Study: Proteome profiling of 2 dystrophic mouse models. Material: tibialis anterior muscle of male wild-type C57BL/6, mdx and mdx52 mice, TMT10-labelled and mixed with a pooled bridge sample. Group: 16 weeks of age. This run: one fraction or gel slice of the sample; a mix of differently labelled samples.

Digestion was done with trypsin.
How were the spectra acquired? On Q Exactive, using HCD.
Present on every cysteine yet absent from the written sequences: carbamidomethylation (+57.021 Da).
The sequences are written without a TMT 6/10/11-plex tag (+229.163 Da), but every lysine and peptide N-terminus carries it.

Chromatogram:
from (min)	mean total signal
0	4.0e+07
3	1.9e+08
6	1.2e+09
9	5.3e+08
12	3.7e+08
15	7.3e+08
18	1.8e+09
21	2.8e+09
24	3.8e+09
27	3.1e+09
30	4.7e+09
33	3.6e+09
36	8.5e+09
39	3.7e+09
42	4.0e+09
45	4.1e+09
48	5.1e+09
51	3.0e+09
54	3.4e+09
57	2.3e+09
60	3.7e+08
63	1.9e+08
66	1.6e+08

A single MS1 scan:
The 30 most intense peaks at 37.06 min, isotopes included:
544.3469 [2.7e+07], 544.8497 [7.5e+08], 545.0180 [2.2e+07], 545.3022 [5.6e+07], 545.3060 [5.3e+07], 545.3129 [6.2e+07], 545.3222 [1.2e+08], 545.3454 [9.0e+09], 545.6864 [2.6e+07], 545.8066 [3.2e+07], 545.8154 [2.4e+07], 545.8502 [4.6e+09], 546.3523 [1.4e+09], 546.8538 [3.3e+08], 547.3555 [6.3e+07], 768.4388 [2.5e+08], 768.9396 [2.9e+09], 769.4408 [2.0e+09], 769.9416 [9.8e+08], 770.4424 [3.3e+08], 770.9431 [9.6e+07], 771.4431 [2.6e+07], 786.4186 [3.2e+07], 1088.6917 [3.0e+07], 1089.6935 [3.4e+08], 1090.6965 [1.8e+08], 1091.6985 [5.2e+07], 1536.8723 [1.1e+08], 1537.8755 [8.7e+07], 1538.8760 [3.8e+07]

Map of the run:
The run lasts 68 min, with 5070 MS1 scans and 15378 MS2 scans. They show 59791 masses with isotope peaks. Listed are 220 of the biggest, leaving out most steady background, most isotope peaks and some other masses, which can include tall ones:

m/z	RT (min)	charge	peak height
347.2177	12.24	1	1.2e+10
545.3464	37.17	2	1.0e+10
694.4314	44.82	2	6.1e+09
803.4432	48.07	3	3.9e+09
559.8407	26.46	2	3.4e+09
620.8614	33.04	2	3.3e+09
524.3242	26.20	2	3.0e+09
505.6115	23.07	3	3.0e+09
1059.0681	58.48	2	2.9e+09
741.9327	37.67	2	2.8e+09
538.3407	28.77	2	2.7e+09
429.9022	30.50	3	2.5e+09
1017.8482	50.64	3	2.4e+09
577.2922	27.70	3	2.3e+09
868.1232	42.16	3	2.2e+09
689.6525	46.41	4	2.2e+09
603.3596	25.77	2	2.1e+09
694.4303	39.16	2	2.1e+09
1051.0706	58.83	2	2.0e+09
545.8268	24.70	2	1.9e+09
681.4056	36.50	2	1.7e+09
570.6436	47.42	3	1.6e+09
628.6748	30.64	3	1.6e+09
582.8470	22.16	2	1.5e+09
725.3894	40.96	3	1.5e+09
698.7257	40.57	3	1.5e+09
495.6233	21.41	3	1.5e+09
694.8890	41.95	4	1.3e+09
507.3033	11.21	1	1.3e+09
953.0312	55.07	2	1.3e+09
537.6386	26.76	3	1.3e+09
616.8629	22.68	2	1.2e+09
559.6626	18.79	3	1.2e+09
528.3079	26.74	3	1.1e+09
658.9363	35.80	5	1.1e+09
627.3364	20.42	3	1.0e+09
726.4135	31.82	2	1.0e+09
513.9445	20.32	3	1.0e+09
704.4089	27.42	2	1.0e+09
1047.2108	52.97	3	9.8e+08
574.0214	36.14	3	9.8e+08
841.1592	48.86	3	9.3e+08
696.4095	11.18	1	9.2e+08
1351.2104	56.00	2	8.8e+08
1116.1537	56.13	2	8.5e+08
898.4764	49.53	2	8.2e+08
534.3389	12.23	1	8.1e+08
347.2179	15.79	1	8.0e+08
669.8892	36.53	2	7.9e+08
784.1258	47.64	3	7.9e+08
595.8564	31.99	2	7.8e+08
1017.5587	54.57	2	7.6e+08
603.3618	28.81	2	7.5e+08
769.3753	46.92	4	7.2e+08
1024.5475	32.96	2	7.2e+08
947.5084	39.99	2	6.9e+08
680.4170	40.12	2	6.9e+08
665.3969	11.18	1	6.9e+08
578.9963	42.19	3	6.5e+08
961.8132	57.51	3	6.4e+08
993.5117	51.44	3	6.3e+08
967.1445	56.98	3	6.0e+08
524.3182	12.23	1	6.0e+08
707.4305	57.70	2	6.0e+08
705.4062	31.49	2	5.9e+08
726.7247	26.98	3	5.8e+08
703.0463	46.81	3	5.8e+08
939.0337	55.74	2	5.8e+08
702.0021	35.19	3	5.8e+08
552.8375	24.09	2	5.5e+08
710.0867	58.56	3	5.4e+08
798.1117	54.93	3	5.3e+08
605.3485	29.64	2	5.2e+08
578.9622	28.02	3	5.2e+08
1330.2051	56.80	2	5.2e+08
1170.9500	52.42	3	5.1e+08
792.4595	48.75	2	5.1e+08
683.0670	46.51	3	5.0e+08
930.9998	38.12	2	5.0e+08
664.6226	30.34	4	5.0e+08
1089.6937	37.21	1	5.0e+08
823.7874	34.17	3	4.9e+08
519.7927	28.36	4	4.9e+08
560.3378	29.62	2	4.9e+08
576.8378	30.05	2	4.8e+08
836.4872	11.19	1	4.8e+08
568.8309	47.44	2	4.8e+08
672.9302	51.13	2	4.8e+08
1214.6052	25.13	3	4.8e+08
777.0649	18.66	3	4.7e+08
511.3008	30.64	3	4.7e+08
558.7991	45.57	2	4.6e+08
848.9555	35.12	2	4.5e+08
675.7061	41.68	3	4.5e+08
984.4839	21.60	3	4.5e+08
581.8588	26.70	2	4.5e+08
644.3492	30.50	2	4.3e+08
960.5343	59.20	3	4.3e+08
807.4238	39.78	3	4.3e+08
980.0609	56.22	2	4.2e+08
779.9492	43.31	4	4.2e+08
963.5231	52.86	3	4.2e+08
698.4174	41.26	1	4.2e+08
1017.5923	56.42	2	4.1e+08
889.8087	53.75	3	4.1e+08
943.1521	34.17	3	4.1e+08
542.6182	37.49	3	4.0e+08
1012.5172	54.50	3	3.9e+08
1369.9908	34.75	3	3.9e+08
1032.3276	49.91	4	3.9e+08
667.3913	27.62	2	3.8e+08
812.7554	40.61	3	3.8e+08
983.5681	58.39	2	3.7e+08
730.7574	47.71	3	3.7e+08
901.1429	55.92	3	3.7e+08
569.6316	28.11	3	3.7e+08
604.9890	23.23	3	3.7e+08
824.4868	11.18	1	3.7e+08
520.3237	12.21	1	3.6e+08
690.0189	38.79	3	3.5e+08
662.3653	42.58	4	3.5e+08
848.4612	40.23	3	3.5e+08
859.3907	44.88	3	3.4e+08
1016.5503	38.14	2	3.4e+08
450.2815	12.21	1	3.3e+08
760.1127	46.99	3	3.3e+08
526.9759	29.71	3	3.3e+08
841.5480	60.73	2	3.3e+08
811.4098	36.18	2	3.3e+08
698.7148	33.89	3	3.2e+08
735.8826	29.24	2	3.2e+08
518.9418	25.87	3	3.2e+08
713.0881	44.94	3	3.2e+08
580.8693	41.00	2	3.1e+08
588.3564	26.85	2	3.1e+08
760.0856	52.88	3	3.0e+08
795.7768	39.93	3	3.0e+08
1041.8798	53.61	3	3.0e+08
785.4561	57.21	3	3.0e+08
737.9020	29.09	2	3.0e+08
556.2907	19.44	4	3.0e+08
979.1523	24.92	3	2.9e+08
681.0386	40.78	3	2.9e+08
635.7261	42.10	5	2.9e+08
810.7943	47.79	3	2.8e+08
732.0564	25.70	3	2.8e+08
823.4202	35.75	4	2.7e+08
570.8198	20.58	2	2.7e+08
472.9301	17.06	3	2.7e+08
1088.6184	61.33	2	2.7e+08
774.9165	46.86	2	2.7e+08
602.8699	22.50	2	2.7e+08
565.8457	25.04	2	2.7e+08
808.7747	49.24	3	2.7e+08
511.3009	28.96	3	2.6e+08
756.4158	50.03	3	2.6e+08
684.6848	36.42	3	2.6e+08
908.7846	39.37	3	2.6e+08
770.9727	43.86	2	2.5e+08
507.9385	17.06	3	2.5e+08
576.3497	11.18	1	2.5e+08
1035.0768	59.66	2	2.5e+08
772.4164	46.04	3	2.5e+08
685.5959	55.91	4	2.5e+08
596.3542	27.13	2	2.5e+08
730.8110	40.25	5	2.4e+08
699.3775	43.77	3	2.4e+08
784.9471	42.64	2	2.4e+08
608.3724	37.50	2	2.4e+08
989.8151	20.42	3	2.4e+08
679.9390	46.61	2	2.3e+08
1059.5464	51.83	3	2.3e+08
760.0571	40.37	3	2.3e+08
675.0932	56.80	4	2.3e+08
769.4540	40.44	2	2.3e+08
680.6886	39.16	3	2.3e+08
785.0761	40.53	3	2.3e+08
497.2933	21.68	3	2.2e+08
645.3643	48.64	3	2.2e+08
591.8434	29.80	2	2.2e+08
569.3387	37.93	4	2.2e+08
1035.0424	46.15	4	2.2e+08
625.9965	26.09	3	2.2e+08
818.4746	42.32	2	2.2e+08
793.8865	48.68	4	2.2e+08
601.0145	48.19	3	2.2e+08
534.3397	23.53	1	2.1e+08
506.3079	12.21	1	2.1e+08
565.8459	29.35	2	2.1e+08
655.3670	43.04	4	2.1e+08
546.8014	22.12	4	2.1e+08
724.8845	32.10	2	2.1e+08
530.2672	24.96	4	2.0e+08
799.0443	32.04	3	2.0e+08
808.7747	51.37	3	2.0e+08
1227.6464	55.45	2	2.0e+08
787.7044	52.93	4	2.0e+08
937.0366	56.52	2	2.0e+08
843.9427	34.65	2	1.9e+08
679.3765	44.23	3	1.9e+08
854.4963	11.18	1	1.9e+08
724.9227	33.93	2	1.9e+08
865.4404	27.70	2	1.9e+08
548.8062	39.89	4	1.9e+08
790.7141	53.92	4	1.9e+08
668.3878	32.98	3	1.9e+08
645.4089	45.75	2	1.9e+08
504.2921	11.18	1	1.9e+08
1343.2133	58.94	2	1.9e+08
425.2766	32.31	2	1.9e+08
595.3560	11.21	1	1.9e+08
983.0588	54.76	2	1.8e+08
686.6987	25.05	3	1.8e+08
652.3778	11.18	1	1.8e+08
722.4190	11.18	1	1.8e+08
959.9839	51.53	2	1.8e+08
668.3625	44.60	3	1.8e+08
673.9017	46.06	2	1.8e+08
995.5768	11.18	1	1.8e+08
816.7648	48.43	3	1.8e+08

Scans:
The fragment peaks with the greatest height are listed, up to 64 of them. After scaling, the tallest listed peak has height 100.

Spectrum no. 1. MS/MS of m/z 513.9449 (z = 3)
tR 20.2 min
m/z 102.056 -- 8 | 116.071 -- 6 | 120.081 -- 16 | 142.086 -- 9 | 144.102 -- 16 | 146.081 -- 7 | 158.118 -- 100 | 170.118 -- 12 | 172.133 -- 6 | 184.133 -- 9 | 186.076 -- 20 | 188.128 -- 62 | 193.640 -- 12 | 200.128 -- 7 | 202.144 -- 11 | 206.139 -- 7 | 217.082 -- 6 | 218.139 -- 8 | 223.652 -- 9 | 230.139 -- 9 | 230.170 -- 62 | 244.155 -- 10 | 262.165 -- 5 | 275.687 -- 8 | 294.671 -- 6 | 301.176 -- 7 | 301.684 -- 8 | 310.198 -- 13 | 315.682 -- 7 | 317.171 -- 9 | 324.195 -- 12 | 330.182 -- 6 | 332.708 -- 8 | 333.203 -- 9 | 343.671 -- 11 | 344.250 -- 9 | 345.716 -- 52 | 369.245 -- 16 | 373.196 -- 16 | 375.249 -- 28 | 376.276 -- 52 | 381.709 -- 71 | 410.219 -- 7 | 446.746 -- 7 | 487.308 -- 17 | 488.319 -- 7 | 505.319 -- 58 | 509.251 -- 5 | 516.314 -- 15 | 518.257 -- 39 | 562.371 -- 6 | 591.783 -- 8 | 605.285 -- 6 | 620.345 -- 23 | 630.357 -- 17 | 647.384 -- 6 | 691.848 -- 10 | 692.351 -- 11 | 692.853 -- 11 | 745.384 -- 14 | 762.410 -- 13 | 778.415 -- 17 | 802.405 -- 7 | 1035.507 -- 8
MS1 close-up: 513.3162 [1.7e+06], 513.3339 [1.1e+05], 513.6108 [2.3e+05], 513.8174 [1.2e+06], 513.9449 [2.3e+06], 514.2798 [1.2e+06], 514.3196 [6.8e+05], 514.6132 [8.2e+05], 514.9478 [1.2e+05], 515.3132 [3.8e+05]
Candidates, best first:
#1 RFNDGTDEK, probability 0.99
Assigned peaks:
102.056	immonium E
120.081	immonium F
193.640	b1^2
217.082	int. TD
230.170	cleaved tag
244.155	y2-H2O^2
315.682	b3-NH3^2
324.195	b3^2
373.196	b4-NH3^2
376.276	y1
381.709	b4^2
410.219	b5^2
487.308	y2-H2O
505.319	y2
509.251	b7-H2O^2
516.314	b2-NH3
518.257	b7^2
620.345	y3
630.357	b3-NH3
647.384	b3
745.384	b4-NH3
762.410	b4
778.415	y5
802.405	b5-NH3
1035.507	b7

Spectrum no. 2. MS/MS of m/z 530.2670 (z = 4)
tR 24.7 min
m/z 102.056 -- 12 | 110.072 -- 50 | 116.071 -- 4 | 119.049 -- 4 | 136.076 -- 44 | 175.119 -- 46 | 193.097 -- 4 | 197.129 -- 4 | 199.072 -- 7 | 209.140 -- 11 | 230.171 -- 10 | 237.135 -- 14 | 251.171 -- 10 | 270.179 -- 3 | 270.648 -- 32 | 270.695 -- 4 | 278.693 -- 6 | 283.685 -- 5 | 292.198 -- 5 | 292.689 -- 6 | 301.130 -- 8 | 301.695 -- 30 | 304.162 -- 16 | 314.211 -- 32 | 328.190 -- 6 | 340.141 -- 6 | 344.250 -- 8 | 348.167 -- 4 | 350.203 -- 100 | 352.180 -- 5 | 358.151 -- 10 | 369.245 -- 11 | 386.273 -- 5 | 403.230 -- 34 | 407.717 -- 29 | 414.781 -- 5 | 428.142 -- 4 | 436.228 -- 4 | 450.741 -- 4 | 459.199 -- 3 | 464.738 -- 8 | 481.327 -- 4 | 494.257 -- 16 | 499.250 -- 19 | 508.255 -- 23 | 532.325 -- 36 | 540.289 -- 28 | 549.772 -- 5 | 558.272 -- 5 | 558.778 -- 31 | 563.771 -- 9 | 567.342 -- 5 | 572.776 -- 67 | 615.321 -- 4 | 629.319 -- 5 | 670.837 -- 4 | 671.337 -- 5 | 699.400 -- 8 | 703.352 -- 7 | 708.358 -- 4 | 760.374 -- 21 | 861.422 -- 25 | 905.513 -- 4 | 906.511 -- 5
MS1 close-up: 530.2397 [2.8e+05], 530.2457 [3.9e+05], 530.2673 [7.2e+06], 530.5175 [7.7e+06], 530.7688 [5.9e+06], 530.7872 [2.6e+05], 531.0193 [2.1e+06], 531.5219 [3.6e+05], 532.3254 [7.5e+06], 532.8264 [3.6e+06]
Candidates, best first:
#1 RPTDDGGSEITGYHVER, probability 0.99
Assigned peaks:
102.056	immonium E
110.072	immonium H
136.076	immonium Y
175.119	y1
209.140	int. HV-CO
230.171	cleaved tag
237.135	int. HV
270.648	y4^2
283.685	b3-H2O^2
292.689	b3^2
301.130	int. YH
304.162	y2
350.203	b4^2
352.180	y5^2
358.151	int. GYH
386.273	b1
403.230	y3
407.717	b5^2
436.228	b6^2
459.199	int. TGYH
464.738	b7^2
499.250	b8-H2O^2
508.255	b8^2
540.289	y4
563.771	b9-H2O^2
567.342	b3-NH3
572.776	b9^2
629.319	b10^2
670.837	b11-H2O^2
671.337	b11-H2O^2 13C
699.400	b4
703.352	y5
708.358	b12^2
760.374	y6
861.422	y7

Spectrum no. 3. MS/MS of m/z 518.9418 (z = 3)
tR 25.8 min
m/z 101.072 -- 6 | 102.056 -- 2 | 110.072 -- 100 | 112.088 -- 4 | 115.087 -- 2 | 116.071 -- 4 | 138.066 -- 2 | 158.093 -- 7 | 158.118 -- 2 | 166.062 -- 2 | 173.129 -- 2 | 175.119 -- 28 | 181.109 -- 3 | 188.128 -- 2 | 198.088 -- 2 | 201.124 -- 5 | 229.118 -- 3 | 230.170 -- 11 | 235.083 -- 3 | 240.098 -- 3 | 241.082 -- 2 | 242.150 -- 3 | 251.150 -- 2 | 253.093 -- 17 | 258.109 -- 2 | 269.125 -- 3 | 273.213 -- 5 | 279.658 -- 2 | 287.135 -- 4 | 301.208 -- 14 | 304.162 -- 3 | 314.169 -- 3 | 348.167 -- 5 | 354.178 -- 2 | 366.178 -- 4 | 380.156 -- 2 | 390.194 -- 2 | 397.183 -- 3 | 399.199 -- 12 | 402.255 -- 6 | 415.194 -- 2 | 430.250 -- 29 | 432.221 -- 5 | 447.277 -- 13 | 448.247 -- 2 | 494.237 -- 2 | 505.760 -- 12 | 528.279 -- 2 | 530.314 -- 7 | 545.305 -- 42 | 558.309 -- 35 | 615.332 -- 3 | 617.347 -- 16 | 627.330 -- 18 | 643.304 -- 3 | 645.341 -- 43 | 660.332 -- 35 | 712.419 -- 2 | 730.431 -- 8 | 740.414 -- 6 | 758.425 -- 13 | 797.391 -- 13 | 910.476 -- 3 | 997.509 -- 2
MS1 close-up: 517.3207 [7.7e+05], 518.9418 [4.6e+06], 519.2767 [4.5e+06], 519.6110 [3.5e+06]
Candidates, best first:
#1 AEQSLHDLQER, probability 0.99
Assigned peaks:
101.072	immonium Q
102.056	immonium E
110.072	immonium H
112.088	immonium R-NH3
158.093	y1-NH3
173.129	int. SL-CO
175.119	y1
201.124	int. SL
229.118	int. DL
230.170	cleaved tag
240.098	int. EQ-H2O
242.150	int. LQ
251.150	int. LH
253.093	int. HD
258.109	int. EQ
273.213	a1
287.135	y2-NH3
301.208	b1
304.162	y2
366.178	int. LHD
390.194	y6-H2O^2
399.199	y6^2
402.255	a2
415.194	y3-NH3
430.250	b2
432.221	y3
448.247	b6^2
494.237	int. HDLQ
505.760	b7^2
528.279	y4-NH3
530.314	a3
545.305	y4
558.309	b3
617.347	a4
627.330	b4-H2O
643.304	y5-NH3
645.341	b4
660.332	y5
730.431	a5
740.414	b5-H2O
758.425	b5
797.391	y6
910.476	y7
997.509	y8

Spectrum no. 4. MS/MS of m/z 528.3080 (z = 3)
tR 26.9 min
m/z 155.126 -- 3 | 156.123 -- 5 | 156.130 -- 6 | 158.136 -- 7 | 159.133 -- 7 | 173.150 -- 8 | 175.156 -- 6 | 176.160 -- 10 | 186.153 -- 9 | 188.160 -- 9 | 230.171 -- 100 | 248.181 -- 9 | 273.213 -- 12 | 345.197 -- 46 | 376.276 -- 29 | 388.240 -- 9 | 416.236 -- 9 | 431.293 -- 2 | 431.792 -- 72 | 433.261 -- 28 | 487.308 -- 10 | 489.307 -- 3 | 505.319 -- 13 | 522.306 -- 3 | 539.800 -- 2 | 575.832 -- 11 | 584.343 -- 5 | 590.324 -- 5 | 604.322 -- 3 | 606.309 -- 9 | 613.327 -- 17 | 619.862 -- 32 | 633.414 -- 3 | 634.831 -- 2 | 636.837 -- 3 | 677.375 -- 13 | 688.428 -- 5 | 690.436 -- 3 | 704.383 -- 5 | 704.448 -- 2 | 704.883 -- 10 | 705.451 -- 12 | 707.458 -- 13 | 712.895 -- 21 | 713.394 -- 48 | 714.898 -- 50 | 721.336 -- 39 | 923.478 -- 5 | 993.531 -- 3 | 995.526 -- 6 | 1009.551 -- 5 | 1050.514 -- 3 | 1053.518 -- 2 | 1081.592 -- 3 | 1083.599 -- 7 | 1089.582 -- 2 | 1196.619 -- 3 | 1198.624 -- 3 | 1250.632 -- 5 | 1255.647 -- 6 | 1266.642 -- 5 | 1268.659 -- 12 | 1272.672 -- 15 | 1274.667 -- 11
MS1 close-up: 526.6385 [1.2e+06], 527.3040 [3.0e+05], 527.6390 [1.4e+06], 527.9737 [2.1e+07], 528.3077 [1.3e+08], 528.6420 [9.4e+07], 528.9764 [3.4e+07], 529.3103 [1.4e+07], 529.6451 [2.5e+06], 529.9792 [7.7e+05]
Candidates, best first:
#1 DAW(kyn)DKEK, probability 0.90
Assigned peaks:
230.171	cleaved tag
345.197	b1
376.276	y1
388.240	a2
416.236	b2
431.792	y3^2
487.308	y2-H2O
489.307	y4^2
505.319	y2
522.306	prec-H2O^3
539.800	b5^2
575.832	y5-NH3^2
584.343	y5^2
604.322	b6^2
606.309	b3
619.862	y6^2
721.336	b4

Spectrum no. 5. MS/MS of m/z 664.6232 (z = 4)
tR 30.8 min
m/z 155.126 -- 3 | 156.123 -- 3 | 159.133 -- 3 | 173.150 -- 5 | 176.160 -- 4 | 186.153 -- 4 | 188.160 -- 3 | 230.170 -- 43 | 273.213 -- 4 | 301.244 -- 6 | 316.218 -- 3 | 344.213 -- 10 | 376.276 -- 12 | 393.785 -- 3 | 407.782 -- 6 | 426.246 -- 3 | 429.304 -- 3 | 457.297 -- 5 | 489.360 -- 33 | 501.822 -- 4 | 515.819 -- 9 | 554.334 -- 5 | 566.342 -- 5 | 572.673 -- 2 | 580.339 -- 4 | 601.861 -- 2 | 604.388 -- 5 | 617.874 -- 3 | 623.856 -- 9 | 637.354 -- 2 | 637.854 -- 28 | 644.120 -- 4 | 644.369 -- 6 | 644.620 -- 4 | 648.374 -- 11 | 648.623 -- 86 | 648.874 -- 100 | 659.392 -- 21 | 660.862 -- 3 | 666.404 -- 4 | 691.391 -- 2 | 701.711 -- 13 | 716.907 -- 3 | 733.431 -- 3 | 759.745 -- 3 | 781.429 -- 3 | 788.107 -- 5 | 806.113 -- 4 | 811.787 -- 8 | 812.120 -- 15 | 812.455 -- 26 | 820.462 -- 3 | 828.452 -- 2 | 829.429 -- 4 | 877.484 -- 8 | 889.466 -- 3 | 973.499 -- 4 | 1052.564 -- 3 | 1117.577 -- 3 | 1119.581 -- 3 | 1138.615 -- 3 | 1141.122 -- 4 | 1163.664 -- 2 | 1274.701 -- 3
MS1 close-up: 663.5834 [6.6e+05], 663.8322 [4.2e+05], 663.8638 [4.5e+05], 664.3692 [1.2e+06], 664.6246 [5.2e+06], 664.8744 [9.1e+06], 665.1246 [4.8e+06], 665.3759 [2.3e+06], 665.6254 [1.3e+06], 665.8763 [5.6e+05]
Candidates, best first:
#1 NLKSEEDM(ox)KGSEDLK, probability 0.99
Assigned peaks:
230.170	cleaved tag
316.218	a1
344.213	b1
376.276	y1
407.782	b3^2
429.304	a2
457.297	b2
489.360	y2
515.819	b5^2
580.339	b6^2
604.388	y3
617.874	y7^2
637.854	b7^2
648.623	prec-CH4SO^4
648.874	prec-CH4SO^4 13C
659.392	y8-CH4SO^2
691.391	y8^2
733.431	y4
820.462	y5
877.484	y6
1274.701	b7

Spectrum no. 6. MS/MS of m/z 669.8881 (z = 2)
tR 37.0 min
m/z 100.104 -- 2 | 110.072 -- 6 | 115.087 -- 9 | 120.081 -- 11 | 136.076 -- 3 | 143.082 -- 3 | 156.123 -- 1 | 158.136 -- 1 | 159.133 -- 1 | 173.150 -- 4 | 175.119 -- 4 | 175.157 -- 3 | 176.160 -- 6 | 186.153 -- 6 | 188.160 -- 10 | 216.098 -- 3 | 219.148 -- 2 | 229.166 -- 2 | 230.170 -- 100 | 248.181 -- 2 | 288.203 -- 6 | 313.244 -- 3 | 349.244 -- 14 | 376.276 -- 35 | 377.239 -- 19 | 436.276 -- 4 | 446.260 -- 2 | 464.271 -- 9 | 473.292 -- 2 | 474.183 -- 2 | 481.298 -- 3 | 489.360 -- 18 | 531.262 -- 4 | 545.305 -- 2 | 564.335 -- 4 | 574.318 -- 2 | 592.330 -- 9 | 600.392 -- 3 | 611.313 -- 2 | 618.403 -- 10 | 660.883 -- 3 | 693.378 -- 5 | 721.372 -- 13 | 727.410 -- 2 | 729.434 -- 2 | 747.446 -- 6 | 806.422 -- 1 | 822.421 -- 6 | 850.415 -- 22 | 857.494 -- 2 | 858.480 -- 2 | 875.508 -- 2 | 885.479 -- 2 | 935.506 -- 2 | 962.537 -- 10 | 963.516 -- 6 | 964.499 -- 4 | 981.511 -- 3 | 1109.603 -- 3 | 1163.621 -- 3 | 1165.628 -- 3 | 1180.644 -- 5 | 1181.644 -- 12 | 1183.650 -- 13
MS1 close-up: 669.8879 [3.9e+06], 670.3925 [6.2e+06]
Candidates, best first:
#1 FSQEEIK, probability 0.98
Assigned peaks:
120.081	immonium F
216.098	int. SQ
230.170	cleaved tag
349.244	a1
376.276	y1
377.239	b1
436.276	a2
446.260	b2-H2O
464.271	b2
474.183	int. SQEE
489.360	y2
564.335	a3
574.318	b3-H2O
592.330	b3
600.392	y3-H2O
618.403	y3
660.883	prec-H2O^2
693.378	a4
721.372	b4
729.434	y4-H2O
747.446	y4
822.421	a5
850.415	b5
857.494	y5-H2O
858.480	y5-NH3
875.508	y5
962.537	y6

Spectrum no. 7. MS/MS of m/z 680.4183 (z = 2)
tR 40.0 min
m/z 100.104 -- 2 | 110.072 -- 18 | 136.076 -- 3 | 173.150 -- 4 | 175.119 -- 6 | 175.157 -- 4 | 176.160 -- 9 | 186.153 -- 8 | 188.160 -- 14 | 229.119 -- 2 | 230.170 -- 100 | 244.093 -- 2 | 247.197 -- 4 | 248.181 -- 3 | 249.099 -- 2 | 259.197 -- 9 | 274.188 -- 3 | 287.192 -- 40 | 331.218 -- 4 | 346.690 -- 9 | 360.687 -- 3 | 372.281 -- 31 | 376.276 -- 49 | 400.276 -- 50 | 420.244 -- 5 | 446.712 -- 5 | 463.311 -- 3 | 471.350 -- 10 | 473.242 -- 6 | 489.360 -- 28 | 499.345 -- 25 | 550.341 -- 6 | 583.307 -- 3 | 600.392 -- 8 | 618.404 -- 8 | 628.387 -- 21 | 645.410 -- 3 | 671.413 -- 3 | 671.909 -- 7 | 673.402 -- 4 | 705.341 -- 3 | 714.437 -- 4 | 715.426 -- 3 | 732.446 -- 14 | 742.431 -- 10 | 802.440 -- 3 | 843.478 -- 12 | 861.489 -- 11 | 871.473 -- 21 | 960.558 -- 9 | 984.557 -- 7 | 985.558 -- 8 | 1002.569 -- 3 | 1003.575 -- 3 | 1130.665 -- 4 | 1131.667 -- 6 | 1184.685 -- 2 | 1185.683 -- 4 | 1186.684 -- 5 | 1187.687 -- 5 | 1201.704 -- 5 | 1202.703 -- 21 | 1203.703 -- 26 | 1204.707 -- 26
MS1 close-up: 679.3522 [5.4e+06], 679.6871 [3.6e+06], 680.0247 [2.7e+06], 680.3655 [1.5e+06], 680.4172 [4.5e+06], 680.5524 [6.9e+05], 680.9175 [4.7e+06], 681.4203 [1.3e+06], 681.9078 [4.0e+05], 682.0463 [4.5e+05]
Candidates, best first:
#1 GLVENELK, probability 0.99
Assigned peaks:
229.119	int. VE
230.170	cleaved tag
244.093	int. EN
259.197	a1
287.192	b1
372.281	a2
376.276	y1
400.276	b2
471.350	a3
489.360	y2
499.345	b3
600.392	y3-H2O
618.404	y3
628.387	b4
671.413	prec-H2O^2
671.909	prec-NH3^2
714.437	y4-H2O
715.426	y4-NH3
732.446	y4
742.431	b5
843.478	y5-H2O
861.489	y5
871.473	b6
960.558	y6
984.557	b7
985.558	b7 13C

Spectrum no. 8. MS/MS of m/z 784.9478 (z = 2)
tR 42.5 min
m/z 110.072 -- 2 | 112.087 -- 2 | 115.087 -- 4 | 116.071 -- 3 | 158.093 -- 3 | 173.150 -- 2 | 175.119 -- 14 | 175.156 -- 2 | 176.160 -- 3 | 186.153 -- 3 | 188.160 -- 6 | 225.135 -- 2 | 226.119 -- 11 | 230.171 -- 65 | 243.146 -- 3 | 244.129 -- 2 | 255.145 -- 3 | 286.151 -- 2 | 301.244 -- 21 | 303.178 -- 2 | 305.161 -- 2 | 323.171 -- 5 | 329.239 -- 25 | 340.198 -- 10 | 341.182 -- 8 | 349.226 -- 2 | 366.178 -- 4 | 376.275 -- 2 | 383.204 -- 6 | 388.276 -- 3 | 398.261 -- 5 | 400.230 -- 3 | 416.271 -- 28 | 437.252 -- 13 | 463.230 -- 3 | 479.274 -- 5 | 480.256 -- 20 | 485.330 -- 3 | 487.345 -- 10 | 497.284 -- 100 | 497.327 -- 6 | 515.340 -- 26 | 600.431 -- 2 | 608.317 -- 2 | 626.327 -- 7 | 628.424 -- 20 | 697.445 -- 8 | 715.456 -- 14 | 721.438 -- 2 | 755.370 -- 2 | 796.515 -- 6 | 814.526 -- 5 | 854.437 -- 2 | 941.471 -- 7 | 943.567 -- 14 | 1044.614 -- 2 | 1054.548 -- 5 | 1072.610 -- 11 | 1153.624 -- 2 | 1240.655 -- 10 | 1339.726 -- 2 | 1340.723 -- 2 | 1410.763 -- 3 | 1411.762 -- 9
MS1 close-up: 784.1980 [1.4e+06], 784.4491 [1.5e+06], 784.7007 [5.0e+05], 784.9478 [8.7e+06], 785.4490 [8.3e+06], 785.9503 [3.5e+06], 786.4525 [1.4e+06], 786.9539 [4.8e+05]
Candidates, best first:
#1 VSVISVEEPPQR, probability 0.99
Assigned peaks:
112.087	immonium R-NH3
158.093	y1-NH3
175.119	y1
226.119	int. PQ
230.171	cleaved tag
286.151	y2-NH3
301.244	a1
303.178	y2
323.171	int. PPQ
329.239	b1
383.204	y3-NH3
388.276	a2
398.261	b2-H2O
400.230	y3
416.271	b2
479.274	y4-H2O
480.256	y4-NH3
487.345	a3
497.284	y4
497.327	b3-H2O
515.340	b3
600.431	a4
608.317	y5-H2O
626.327	y5
628.424	b4
697.445	b5-H2O
715.456	b5
755.370	y6
796.515	b6-H2O
814.526	b6
854.437	y7
941.471	y8
943.567	b7
1044.614	a8
1054.548	y9
1072.610	b8
1153.624	y10
1240.655	y11

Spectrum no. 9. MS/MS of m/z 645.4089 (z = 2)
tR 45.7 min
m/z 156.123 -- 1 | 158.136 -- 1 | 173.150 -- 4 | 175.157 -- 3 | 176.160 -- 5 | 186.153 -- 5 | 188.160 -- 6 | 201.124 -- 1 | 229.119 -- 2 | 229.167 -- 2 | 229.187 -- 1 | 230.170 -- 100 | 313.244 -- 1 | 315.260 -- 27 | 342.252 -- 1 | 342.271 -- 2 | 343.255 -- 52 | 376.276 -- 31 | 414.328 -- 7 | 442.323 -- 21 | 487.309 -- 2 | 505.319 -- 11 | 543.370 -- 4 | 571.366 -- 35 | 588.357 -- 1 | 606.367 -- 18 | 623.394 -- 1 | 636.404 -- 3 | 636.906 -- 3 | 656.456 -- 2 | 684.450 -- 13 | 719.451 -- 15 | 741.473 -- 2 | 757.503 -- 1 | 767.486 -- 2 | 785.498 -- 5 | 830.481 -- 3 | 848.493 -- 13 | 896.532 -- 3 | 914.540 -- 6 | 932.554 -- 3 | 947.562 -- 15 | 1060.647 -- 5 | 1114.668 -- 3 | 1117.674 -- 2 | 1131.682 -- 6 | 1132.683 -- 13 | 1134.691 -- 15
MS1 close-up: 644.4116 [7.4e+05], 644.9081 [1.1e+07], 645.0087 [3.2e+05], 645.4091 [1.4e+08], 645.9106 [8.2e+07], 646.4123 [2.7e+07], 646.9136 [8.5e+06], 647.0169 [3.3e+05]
Candidates, best first:
#1 LVELTEK, probability 0.99
Assigned peaks:
201.124	int. VE-CO
229.119	int. VE
230.170	cleaved tag
315.260	a1
343.255	b1
376.276	y1
414.328	a2
442.323	b2
487.309	y2-H2O
505.319	y2
543.370	a3
571.366	b3
588.357	y3-H2O
606.367	y3
636.404	prec-H2O^2
636.906	prec-H2O^2 13C
656.456	a4
684.450	b4
719.451	y4
757.503	a5
767.486	b5-H2O
785.498	b5
830.481	y5-H2O
848.493	y5
896.532	b6-H2O
914.540	b6
947.562	y6

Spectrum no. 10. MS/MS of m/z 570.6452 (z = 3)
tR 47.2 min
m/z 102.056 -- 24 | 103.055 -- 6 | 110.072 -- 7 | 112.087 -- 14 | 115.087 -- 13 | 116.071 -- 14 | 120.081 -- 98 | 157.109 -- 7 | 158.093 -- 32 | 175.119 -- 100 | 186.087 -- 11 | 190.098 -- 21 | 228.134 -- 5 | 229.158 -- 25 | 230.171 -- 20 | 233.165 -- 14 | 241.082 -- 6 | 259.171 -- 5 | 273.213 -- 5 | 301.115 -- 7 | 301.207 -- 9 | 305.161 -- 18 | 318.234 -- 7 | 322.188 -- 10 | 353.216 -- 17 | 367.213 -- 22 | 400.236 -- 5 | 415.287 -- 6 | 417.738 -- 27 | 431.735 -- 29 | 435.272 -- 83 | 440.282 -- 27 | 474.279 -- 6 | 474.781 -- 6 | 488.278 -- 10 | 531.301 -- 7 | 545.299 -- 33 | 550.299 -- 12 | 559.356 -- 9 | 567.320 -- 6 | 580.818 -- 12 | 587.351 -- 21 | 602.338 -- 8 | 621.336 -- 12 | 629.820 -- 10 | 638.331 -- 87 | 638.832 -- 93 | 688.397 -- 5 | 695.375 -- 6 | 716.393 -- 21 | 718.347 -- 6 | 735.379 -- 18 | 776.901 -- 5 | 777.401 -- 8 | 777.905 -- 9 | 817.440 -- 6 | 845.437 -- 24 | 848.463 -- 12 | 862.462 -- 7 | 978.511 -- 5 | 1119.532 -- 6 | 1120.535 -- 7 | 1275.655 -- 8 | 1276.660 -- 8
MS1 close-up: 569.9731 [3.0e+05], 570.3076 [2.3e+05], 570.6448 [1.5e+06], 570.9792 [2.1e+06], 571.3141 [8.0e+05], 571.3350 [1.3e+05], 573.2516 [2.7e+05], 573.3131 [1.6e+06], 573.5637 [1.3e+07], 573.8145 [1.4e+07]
Candidates, best first:
#1 ARFEELNADLFR, probability 0.99
Assigned peaks:
102.056	immonium E
112.087	immonium R-NH3
120.081	immonium F
157.109	y1-H2O
158.093	y1-NH3
175.119	y1
186.087	int. NA
228.134	int. LN
229.158	b2^2
230.171	cleaved tag
273.213	a1
301.115	int. NAD
301.207	b1
305.161	y2-NH3
322.188	y2
367.213	b4^2
431.735	b5^2
435.272	y3
440.282	b2-NH3
488.278	b6^2
545.299	b7^2
550.299	y4
580.818	b8^2
587.351	b3-NH3
621.336	y5
629.820	b9-NH3^2
638.331	b9^2
638.832	b9^2 13C
716.393	b4-NH3
718.347	y6-NH3
735.379	y6
845.437	b5-NH3
848.463	y7
862.462	b5
1275.655	b9
1276.660	b9 13C

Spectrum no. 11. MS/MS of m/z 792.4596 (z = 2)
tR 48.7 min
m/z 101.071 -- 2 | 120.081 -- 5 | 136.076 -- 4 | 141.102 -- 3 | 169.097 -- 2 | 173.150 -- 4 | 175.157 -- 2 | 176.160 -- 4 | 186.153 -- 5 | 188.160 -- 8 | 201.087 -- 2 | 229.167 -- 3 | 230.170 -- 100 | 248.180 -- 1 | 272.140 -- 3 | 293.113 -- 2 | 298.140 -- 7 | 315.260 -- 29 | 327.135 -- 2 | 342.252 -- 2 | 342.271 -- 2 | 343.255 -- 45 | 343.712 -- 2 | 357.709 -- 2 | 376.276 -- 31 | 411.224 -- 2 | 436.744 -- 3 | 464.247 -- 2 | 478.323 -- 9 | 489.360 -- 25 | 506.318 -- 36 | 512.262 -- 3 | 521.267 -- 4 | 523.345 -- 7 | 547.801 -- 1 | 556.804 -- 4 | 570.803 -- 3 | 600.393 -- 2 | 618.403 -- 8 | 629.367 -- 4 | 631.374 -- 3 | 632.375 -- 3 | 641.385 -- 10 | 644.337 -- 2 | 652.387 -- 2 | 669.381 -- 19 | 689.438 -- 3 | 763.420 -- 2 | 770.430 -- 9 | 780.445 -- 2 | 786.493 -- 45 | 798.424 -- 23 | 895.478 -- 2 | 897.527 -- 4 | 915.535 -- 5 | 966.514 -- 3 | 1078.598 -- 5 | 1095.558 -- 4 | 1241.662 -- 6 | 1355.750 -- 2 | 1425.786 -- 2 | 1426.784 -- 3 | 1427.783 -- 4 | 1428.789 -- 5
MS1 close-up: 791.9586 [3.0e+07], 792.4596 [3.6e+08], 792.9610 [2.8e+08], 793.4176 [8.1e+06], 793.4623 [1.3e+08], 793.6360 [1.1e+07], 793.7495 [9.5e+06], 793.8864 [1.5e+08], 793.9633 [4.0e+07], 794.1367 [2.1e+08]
Candidates, best first:
#1 LYYEPAELK, probability 0.99
Assigned peaks:
136.076	immonium Y
141.102	int. PA-CO
169.097	int. PA
201.087	int. AE
230.170	cleaved tag
293.113	int. YE
298.140	int. EPA
315.260	a1
327.135	int. YY
343.255	b1
376.276	y1
411.224	int. PAEL
478.323	a2
489.360	y2
506.318	b2
600.393	y3-H2O
618.403	y3
641.385	a3
669.381	b3
689.438	y4
770.430	a4
786.493	y5
798.424	b4
895.478	b5
897.527	y6-H2O
915.535	y6
966.514	b6
1078.598	y7
1095.558	b7
1241.662	y8

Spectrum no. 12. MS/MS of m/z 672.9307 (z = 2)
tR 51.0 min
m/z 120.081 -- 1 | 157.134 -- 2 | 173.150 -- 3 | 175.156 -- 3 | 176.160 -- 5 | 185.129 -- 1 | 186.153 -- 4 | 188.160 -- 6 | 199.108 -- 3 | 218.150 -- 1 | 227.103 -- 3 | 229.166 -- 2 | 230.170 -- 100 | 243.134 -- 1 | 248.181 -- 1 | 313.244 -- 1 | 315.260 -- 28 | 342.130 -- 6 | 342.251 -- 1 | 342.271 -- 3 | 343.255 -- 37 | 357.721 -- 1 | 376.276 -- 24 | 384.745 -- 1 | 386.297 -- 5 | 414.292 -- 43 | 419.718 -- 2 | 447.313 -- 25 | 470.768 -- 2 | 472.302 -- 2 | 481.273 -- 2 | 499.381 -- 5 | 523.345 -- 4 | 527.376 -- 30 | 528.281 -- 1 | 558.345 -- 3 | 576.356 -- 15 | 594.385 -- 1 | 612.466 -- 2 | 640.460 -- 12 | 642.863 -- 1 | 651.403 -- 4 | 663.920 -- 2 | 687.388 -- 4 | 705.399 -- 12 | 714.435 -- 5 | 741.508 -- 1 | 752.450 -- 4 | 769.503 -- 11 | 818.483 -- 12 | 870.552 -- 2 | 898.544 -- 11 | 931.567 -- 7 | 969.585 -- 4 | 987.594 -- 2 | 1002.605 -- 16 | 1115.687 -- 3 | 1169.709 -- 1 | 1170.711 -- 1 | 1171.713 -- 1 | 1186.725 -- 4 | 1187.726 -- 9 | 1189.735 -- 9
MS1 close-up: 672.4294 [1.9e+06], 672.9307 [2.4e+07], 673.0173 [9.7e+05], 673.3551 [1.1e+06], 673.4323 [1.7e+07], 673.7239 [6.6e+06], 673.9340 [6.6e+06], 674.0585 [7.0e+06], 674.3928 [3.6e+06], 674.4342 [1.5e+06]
Candidates, best first:
#1 IALLEEAK, probability 0.85
#2 LALLEEAK, probability 0.15
The sequence fits with Ile and with Leu.
Assigned peaks under the best match:
157.134	int. AL-CO
185.129	int. AL
230.170	cleaved tag
243.134	int. LE
315.260	a1
343.255	b1
376.276	y1
386.297	a2
414.292	b2
447.313	y2
499.381	a3
527.376	b3
558.345	y3-H2O
576.356	y3
612.466	a4
640.460	b4
663.920	prec-H2O^2
687.388	y4-H2O
705.399	y4
741.508	a5
769.503	b5
818.483	y5
870.552	a6
898.544	b6
931.567	y6
969.585	b7
1002.605	y7

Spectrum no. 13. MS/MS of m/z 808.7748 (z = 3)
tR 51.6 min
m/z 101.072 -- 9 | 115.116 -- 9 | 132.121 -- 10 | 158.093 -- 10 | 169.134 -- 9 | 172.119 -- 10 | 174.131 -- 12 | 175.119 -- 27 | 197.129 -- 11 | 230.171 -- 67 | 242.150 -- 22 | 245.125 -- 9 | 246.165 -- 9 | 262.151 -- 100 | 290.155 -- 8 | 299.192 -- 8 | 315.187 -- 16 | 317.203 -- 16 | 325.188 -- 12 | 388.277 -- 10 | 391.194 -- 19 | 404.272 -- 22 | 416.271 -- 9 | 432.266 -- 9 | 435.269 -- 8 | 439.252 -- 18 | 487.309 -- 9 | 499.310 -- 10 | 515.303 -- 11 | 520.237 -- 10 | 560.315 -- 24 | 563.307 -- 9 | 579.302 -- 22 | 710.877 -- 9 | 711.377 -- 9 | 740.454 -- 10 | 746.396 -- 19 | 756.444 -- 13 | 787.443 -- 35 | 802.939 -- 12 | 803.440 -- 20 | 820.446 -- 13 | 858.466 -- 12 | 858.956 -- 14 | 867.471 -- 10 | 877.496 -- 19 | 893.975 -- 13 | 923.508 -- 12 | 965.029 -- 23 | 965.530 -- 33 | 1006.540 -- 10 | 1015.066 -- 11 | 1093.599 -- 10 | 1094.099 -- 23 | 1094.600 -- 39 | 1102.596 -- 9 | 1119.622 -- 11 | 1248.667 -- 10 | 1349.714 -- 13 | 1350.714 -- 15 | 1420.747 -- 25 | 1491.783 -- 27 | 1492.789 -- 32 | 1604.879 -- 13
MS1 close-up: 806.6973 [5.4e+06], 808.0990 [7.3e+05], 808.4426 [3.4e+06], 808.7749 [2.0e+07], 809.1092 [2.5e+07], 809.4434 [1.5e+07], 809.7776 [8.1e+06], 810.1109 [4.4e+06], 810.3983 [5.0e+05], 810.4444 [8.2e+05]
Candidates, best first:
#1 SVM(diox)LQIAATELEKEESR, probability 0.90
Assigned peaks:
101.072	immonium Q
158.093	y1-NH3
175.119	y1
230.171	cleaved tag
242.150	int. LQ
245.125	y2-NH3
262.151	y2
317.203	b1
388.277	a2
391.194	y3
416.271	b2
439.252	y5^2
487.309	int. EK
520.237	y4
560.315	y7^2
579.302	b3
710.877	y10^2
711.377	y10^2 13C
746.396	y11^2
802.939	y12^2
803.440	y12^2 13C
820.446	b5
877.496	y5
923.508	y14^2
1006.540	y6
1102.596	y7-NH3
1119.622	y7
1248.667	y8
1349.714	y9
1350.714	y9 13C
1420.747	y10
1491.783	y11
1492.789	y11 13C
1604.879	y12

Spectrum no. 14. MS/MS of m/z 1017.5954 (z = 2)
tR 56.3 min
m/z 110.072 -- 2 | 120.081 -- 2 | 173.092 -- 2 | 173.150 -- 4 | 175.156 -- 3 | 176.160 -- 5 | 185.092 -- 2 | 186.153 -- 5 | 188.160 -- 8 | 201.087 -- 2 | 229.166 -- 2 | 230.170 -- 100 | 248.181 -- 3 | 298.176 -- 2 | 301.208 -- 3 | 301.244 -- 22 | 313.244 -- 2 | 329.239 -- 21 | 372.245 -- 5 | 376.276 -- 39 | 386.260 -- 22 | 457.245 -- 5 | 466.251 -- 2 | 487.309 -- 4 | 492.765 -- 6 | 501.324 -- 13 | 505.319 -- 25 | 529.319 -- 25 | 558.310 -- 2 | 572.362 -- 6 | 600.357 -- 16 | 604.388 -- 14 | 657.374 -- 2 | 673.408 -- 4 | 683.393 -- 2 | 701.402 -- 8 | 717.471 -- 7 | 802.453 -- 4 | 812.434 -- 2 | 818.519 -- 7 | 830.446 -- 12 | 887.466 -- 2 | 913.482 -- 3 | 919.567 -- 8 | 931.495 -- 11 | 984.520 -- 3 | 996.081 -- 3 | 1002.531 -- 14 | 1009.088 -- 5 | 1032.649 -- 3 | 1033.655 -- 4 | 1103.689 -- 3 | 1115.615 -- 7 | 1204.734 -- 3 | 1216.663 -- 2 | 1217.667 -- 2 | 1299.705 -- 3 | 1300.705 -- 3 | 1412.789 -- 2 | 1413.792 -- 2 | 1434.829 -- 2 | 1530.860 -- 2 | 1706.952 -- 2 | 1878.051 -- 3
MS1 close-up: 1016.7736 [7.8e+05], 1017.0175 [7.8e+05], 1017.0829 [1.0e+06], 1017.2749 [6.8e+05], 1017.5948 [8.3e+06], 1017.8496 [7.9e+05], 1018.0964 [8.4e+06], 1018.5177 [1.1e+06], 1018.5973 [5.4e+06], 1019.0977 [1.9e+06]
Candidates, best first:
#1 VGE(me)ATETALTTLVEK, probability 0.90
Assigned peaks:
173.092	int. AT
201.087	int. GE(me)
230.170	cleaved tag
301.244	a1
329.239	b1
376.276	y1
386.260	b2
487.309	y2-H2O
501.324	a3
505.319	y2
529.319	b3
572.362	a4
600.357	b4
604.388	y3
673.408	a5
683.393	b5-H2O
701.402	b5
717.471	y4
802.453	a6
812.434	b6-H2O
818.519	y5
830.446	b6
913.482	b7-H2O
919.567	y6
931.495	b7
984.520	b8-H2O
1002.531	b8
1032.649	y7
1033.655	y7 13C
1103.689	y8
1115.615	b9
1204.734	y9
1216.663	b10
1217.667	b10 13C
1299.705	b11-H2O
1300.705	b11-H2O 13C
1412.789	b12-H2O
1413.792	b12-H2O 13C
1434.829	y11

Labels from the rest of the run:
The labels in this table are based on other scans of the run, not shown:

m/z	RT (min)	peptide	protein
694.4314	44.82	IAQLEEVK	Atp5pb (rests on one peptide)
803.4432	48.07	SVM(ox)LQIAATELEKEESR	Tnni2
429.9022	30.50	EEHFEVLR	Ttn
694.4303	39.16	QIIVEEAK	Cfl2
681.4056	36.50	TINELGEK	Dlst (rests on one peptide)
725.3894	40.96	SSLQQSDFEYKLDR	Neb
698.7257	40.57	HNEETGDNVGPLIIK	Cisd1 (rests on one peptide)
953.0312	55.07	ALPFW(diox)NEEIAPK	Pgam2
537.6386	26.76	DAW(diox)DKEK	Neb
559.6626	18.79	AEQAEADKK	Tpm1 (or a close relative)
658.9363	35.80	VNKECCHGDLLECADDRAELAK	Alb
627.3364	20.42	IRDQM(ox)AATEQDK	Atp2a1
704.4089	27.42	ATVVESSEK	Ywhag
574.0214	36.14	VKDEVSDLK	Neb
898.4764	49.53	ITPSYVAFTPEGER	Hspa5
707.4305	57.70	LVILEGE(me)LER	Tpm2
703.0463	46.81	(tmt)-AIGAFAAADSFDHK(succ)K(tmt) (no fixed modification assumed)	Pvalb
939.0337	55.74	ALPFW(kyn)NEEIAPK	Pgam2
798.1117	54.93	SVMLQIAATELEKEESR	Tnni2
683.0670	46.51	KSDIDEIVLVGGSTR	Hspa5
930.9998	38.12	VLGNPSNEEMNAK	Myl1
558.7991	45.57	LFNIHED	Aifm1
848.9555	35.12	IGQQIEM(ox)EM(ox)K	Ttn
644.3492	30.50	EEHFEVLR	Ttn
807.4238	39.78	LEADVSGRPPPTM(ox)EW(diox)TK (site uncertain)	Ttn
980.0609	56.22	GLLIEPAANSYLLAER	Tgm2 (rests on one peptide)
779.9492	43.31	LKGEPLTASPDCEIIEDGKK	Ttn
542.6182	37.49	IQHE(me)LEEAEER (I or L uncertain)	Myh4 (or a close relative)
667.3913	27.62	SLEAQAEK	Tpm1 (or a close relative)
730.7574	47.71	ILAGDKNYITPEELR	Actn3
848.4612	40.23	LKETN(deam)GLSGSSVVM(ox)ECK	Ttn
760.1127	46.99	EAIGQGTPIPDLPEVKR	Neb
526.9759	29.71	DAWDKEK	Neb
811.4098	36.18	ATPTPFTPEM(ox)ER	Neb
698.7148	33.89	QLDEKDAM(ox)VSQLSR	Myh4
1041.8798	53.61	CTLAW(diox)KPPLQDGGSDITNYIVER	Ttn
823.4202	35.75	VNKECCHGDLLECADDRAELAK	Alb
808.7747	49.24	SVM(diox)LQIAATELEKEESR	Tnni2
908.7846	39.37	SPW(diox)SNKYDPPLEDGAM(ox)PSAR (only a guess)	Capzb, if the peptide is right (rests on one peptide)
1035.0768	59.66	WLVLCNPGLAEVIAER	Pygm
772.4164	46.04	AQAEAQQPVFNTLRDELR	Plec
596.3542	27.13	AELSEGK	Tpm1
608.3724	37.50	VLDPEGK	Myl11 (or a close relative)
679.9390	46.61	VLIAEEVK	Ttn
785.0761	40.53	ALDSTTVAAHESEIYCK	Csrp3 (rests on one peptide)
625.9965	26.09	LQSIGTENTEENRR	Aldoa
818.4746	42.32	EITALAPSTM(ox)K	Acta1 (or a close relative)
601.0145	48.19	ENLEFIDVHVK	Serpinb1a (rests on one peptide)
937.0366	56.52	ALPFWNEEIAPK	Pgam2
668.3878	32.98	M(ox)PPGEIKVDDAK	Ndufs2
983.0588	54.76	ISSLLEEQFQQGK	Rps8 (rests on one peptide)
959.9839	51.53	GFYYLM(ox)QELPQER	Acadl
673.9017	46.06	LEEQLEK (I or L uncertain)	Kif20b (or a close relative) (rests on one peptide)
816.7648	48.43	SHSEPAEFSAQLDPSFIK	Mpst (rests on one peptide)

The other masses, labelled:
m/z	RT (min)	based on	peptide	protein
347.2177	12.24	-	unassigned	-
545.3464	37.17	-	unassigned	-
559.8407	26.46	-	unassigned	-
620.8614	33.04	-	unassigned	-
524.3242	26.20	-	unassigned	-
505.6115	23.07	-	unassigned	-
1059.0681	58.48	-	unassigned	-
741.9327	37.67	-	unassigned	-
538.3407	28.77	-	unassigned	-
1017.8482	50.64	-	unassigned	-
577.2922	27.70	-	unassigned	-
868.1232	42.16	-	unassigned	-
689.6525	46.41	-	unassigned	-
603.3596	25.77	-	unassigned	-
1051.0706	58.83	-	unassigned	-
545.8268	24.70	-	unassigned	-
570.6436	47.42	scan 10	ARFEELNADLFR	Hspa8 (or a close relative)
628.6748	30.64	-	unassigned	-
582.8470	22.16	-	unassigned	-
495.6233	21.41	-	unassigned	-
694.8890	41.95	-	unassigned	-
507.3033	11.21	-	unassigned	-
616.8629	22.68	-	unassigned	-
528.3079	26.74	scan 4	DAW(kyn)DKEK	Neb
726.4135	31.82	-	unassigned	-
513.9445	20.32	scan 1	RFNDGTDEK	Atp5f1a
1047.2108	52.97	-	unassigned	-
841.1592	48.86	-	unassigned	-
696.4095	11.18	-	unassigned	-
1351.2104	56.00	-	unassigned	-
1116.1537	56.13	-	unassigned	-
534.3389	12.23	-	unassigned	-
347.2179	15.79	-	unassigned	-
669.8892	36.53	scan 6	FSQEEIK	Myl11 (or a close relative)
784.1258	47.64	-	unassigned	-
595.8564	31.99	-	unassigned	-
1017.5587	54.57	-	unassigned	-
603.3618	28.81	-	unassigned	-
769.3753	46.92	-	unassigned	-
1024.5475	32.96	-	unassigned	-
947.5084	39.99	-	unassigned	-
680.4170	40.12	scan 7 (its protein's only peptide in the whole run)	GLVENELK	Lmcd1 (rests on one peptide)
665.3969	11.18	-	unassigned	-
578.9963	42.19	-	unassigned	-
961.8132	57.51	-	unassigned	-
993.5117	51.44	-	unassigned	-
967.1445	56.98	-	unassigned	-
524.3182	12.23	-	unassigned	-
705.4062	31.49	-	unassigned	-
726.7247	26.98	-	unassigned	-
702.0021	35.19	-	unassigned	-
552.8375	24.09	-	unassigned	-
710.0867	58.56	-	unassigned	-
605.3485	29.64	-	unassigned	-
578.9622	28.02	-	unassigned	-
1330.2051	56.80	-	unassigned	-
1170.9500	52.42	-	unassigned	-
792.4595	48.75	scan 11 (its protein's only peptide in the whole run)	LYYEPAELK	Phka1 (rests on one peptide)
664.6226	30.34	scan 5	NLKSEEDM(ox)KGSEDLK	Mb
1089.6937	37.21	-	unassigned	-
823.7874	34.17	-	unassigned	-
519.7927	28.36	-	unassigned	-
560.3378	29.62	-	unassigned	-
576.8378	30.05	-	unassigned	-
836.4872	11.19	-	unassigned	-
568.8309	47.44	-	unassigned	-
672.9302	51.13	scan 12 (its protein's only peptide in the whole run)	IALLEEAK	Rdx (or a close relative) (rests on one peptide)
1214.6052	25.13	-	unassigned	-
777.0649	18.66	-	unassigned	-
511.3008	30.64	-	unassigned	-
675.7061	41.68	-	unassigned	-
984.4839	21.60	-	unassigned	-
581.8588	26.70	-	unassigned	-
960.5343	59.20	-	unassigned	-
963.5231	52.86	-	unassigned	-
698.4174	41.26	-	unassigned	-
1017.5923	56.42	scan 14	VGE(me)ATETALTTLVEK	Atp2a1
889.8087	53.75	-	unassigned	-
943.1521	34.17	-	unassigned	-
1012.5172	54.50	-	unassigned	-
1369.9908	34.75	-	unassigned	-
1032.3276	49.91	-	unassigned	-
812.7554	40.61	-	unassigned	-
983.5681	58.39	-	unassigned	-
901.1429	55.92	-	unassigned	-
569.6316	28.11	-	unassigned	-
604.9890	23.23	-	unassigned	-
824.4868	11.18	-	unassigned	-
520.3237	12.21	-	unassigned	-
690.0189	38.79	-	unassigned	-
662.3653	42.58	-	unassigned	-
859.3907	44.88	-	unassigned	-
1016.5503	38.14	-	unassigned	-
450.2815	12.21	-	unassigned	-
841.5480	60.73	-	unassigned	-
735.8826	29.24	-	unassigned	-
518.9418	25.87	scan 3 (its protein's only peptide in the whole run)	AEQSLHDLQER	Stim1 (rests on one peptide)
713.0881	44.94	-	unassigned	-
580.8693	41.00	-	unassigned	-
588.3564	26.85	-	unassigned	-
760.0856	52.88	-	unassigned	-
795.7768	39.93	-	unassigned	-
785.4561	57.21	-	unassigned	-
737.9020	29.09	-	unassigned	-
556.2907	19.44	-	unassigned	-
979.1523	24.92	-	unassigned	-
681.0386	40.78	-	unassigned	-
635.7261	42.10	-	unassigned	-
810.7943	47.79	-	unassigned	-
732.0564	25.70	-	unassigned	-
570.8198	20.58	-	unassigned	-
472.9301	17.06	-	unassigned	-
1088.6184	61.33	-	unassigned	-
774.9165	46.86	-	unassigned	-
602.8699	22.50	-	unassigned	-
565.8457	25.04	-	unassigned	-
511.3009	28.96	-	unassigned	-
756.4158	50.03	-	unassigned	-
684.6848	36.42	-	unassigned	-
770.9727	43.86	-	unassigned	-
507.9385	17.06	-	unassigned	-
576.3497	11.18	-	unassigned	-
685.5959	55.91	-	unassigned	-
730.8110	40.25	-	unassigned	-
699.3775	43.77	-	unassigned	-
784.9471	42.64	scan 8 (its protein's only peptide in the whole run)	VSVISVEEPPQR	Etfb (rests on one peptide)
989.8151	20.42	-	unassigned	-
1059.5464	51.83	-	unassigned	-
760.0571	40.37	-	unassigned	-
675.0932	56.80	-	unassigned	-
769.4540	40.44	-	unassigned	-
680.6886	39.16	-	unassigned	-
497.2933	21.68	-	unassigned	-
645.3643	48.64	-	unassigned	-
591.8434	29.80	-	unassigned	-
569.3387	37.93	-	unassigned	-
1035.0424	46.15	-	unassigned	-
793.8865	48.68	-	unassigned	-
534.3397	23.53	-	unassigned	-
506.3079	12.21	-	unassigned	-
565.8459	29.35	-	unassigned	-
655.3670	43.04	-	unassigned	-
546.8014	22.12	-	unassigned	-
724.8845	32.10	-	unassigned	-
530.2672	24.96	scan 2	RPTDDGGSEITGYHVER	Ttn
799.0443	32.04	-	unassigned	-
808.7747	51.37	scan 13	SVM(diox)LQIAATELEKEESR	Tnni2
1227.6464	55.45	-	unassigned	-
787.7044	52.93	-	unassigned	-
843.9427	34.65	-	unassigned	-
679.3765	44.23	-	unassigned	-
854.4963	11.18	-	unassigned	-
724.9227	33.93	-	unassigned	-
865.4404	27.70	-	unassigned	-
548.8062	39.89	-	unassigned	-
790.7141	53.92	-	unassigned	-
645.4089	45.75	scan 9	LVELTEK	Lrpprc
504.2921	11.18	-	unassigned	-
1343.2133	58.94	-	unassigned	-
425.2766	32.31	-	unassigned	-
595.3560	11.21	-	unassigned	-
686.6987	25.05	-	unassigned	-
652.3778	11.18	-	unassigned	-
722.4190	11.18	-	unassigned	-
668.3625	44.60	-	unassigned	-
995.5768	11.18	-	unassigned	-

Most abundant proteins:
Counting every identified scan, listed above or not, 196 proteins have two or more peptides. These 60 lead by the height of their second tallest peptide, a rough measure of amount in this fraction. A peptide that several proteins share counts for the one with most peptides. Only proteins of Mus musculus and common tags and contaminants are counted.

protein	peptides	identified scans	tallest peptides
Nebulin (Neb, A0A571BF58)	60	80	1.5e+09 1.3e+09 9.8e+08
Endoplasmic reticulum chaperone BiP (Hspa5, P20029)	5	8	8.2e+08 5.0e+08 1.6e+08
Titin (Ttn, A2ASS6)	221	290	2.5e+09 4.5e+08 4.3e+08
Sarcoplasmic/endoplasmic reticulum calcium ATPase 1 (Atp2a1, Q8R429)	22	36	1.0e+09 4.1e+08 1.4e+08
Tropomyosin alpha-1 chain (Tpm1, P58771)	23	40	1.2e+09 3.8e+08 2.5e+08
Myosin-4 (Myh4, Q5SX39)	82	132	4.0e+08 3.2e+08 1.8e+08
Parvalbumin alpha (Pvalb, P32848)	6	11	5.8e+08 3.1e+08 6.5e+07
Glycogen phosphorylase, muscle form (Pygm, Q9WUB3)	23	41	3.0e+09 2.5e+08 8.0e+07
Plectin (Plec, Q9QXS1)	26	37	1.2e+09 2.5e+08 1.7e+08
Myosin regulatory light chain 11 (Myl11, P97457)	12	19	7.9e+08 2.4e+08 1.7e+08
Alpha-actinin-3 (Actn3, O88990)	19	29	3.7e+08 1.6e+08 7.4e+07
Actin, alpha skeletal muscle (Acta1, P68134)	15	24	2.2e+08 1.5e+08 1.4e+08
Myosin light chain 1/3, skeletal muscle isoform (Myl1, P05977)	14	25	5.0e+09 1.4e+08 3.6e+07
Myosin-1 (Myh1, Q5SX40)	27	43	1.4e+08 1.2e+08 1.2e+08
Fructose-bisphosphate aldolase A (Aldoa, P05064)	11	16	2.2e+08 9.7e+07 5.2e+07
Creatine kinase M-type (Ckm, P07310)	13	14	1.1e+08 9.1e+07 2.7e+07
Tropomyosin beta chain (Tpm2, P58774)	11	12	6.0e+08 8.3e+07 4.3e+07
Laminin subunit gamma-1 (Lamc1, P02468)	3	5	8.8e+07 6.8e+07 2.1e+06
Isoform 3 of Titin (Ttn, A2ASS6-3)	2	5	8.4e+07 5.4e+07
Troponin T, fast skeletal muscle (Tnnt3, Q9QZ47)	8	11	1.2e+08 4.8e+07 1.8e+07
Heat shock cognate 71 kDa protein (Hspa8, P63017)	7	13	1.6e+09 4.1e+07 1.1e+07
ATP synthase F(1) complex subunit alpha, mitochondrial (Atp5f1a, Q03265)	12	16	1.0e+09 3.9e+07 1.3e+07
L-lactate dehydrogenase A chain (Ldha, P06151)	5	5	4.2e+07 3.9e+07 1.6e+07
Obscurin (Obscn, A2AAJ9)	9	10	5.0e+07 3.6e+07 1.6e+07
NADH dehydrogenase [ubiquinone] iron-sulfur protein 2, mitochondrial (Ndufs2, Q91WD5)	2	4	1.9e+08 3.6e+07
Glyceraldehyde-3-phosphate dehydrogenase (Gapdh, P16858)	3	6	5.0e+07 3.4e+07 2.2e+07
Alpha-actinin-2 (Actn2, Q9JI91)	12	13	3.9e+07 3.2e+07 7.9e+06
Albumin (Alb, P07724)	4	10	1.1e+09 3.1e+07 2.6e+07
Isocitrate dehydrogenase [NAD] subunit alpha, mitochondrial (Idh3a, Q9D6R2)	4	5	9.0e+07 2.9e+07 2.4e+06
Kinectin (Ktn1, Q61595)	4	6	1.0e+08 2.8e+07 2.2e+06
Ankyrin 3, epithelial (Ank3, S4R2S8)	4	5	3.3e+07 2.8e+07 3.6e+06
Myosin-binding protein C, fast-type (Mybpc2, Q5XKE0)	13	15	6.0e+07 2.5e+07 1.2e+07
Beta-enolase (Eno3, P21550)	8	10	6.8e+07 2.3e+07 1.6e+07
Calsequestrin-1 (Casq1, O09165)	8	10	2.5e+07 2.3e+07 2.1e+07
Glycerol-3-phosphate dehydrogenase [NAD(+)], cytoplasmic (Gpd1, P13707)	4	4	9.1e+07 2.3e+07 1.2e+07
Alpha-actinin-4 (Actn4, P57780)	3	4	3.3e+07 2.2e+07 1.1e+06
Lamin-B1 (Lmnb1, P14733)	2	4	3.7e+07 2.2e+07
Myosin-binding protein C, slow-type (Mybpc1, Q6P6L5)	13	14	4.4e+07 2.0e+07 1.8e+07
Myomesin 2 (Myom2, Q14BI5)	14	17	1.5e+08 1.9e+07 1.7e+07
Myomesin-1 (Myom1, Q62234)	9	9	3.5e+07 1.9e+07 1.0e+07
Phosphoglycerate mutase 2 (Pgam2, O70250)	3	11	1.3e+09 1.8e+07 4.7e+06
ATP synthase F(1) complex catalytic subunit beta, mitochondrial (Atp5f1b, P56480)	3	11	1.1e+09 1.8e+07 7.3e+06
Phosphoglycerate kinase 1 (Pgk1, P09411)	5	5	3.1e+07 1.7e+07 1.5e+07
Pyruvate kinase PKM (Pkm, P52480)	10	13	2.7e+07 1.6e+07 1.5e+07
Troponin C, skeletal muscle (Tnnc2, P20801)	7	10	2.1e+07 1.5e+07 1.1e+07
Filamin-C (Flnc, Q8VHX6)	7	7	3.6e+07 1.5e+07 5.2e+06
Desmin (Des, P31001)	8	11	2.0e+07 1.3e+07 7.8e+06
Malate dehydrogenase, mitochondrial (Mdh2, P08249)	5	5	1.9e+07 1.3e+07 9.6e+06
Serine protease inhibitor A3K (Serpina3k, P07759) (or a close relative)	2	2	8.0e+07 1.3e+07
Collagen alpha-1(XII) chain (Col12a1, Q60847)	4	5	1.5e+08 1.2e+07 1.0e+07
Collagen alpha-1(III) chain (Col3a1, P08121)	3	4	2.2e+07 1.2e+07 8.2e+05
Heat shock 70 kDa protein 4 (Hspa4, Q61316)	3	3	1.9e+07 1.2e+07 1.1e+07
Protein unc-45 homolog B (Unc45b, Q8CGY6)	2	2	1.8e+07 1.2e+07
EH domain-binding protein 1-like protein 1 (Ehbp1l1, Q99MS7)	4	7	2.8e+07 1.1e+07 8.5e+06
Myosin-2 (Myh2, G3UW82)	5	6	5.3e+07 1.1e+07 5.6e+06
Spectrin alpha chain, non-erythrocytic 1 (Sptan1, P16546)	4	5	4.6e+07 1.1e+07 1.1e+07
Leucine-rich PPR motif-containing protein, mitochondrial (Lrpprc, Q6PB66)	3	3	1.9e+08 1.1e+07 6.6e+06
Voltage-dependent calcium channel subunit alpha-2/delta-1 (Cacna2d1, O08532)	2	3	8.1e+07 1.1e+07
Cytochrome b-c1 complex subunit 7 (Uqcrb, Q9D855)	3	3	5.1e+07 1.0e+07 5.2e+06
Apoptosis-inducing factor 1, mitochondrial (Aifm1, Q9Z0X1)	2	2	4.6e+08 1.0e+07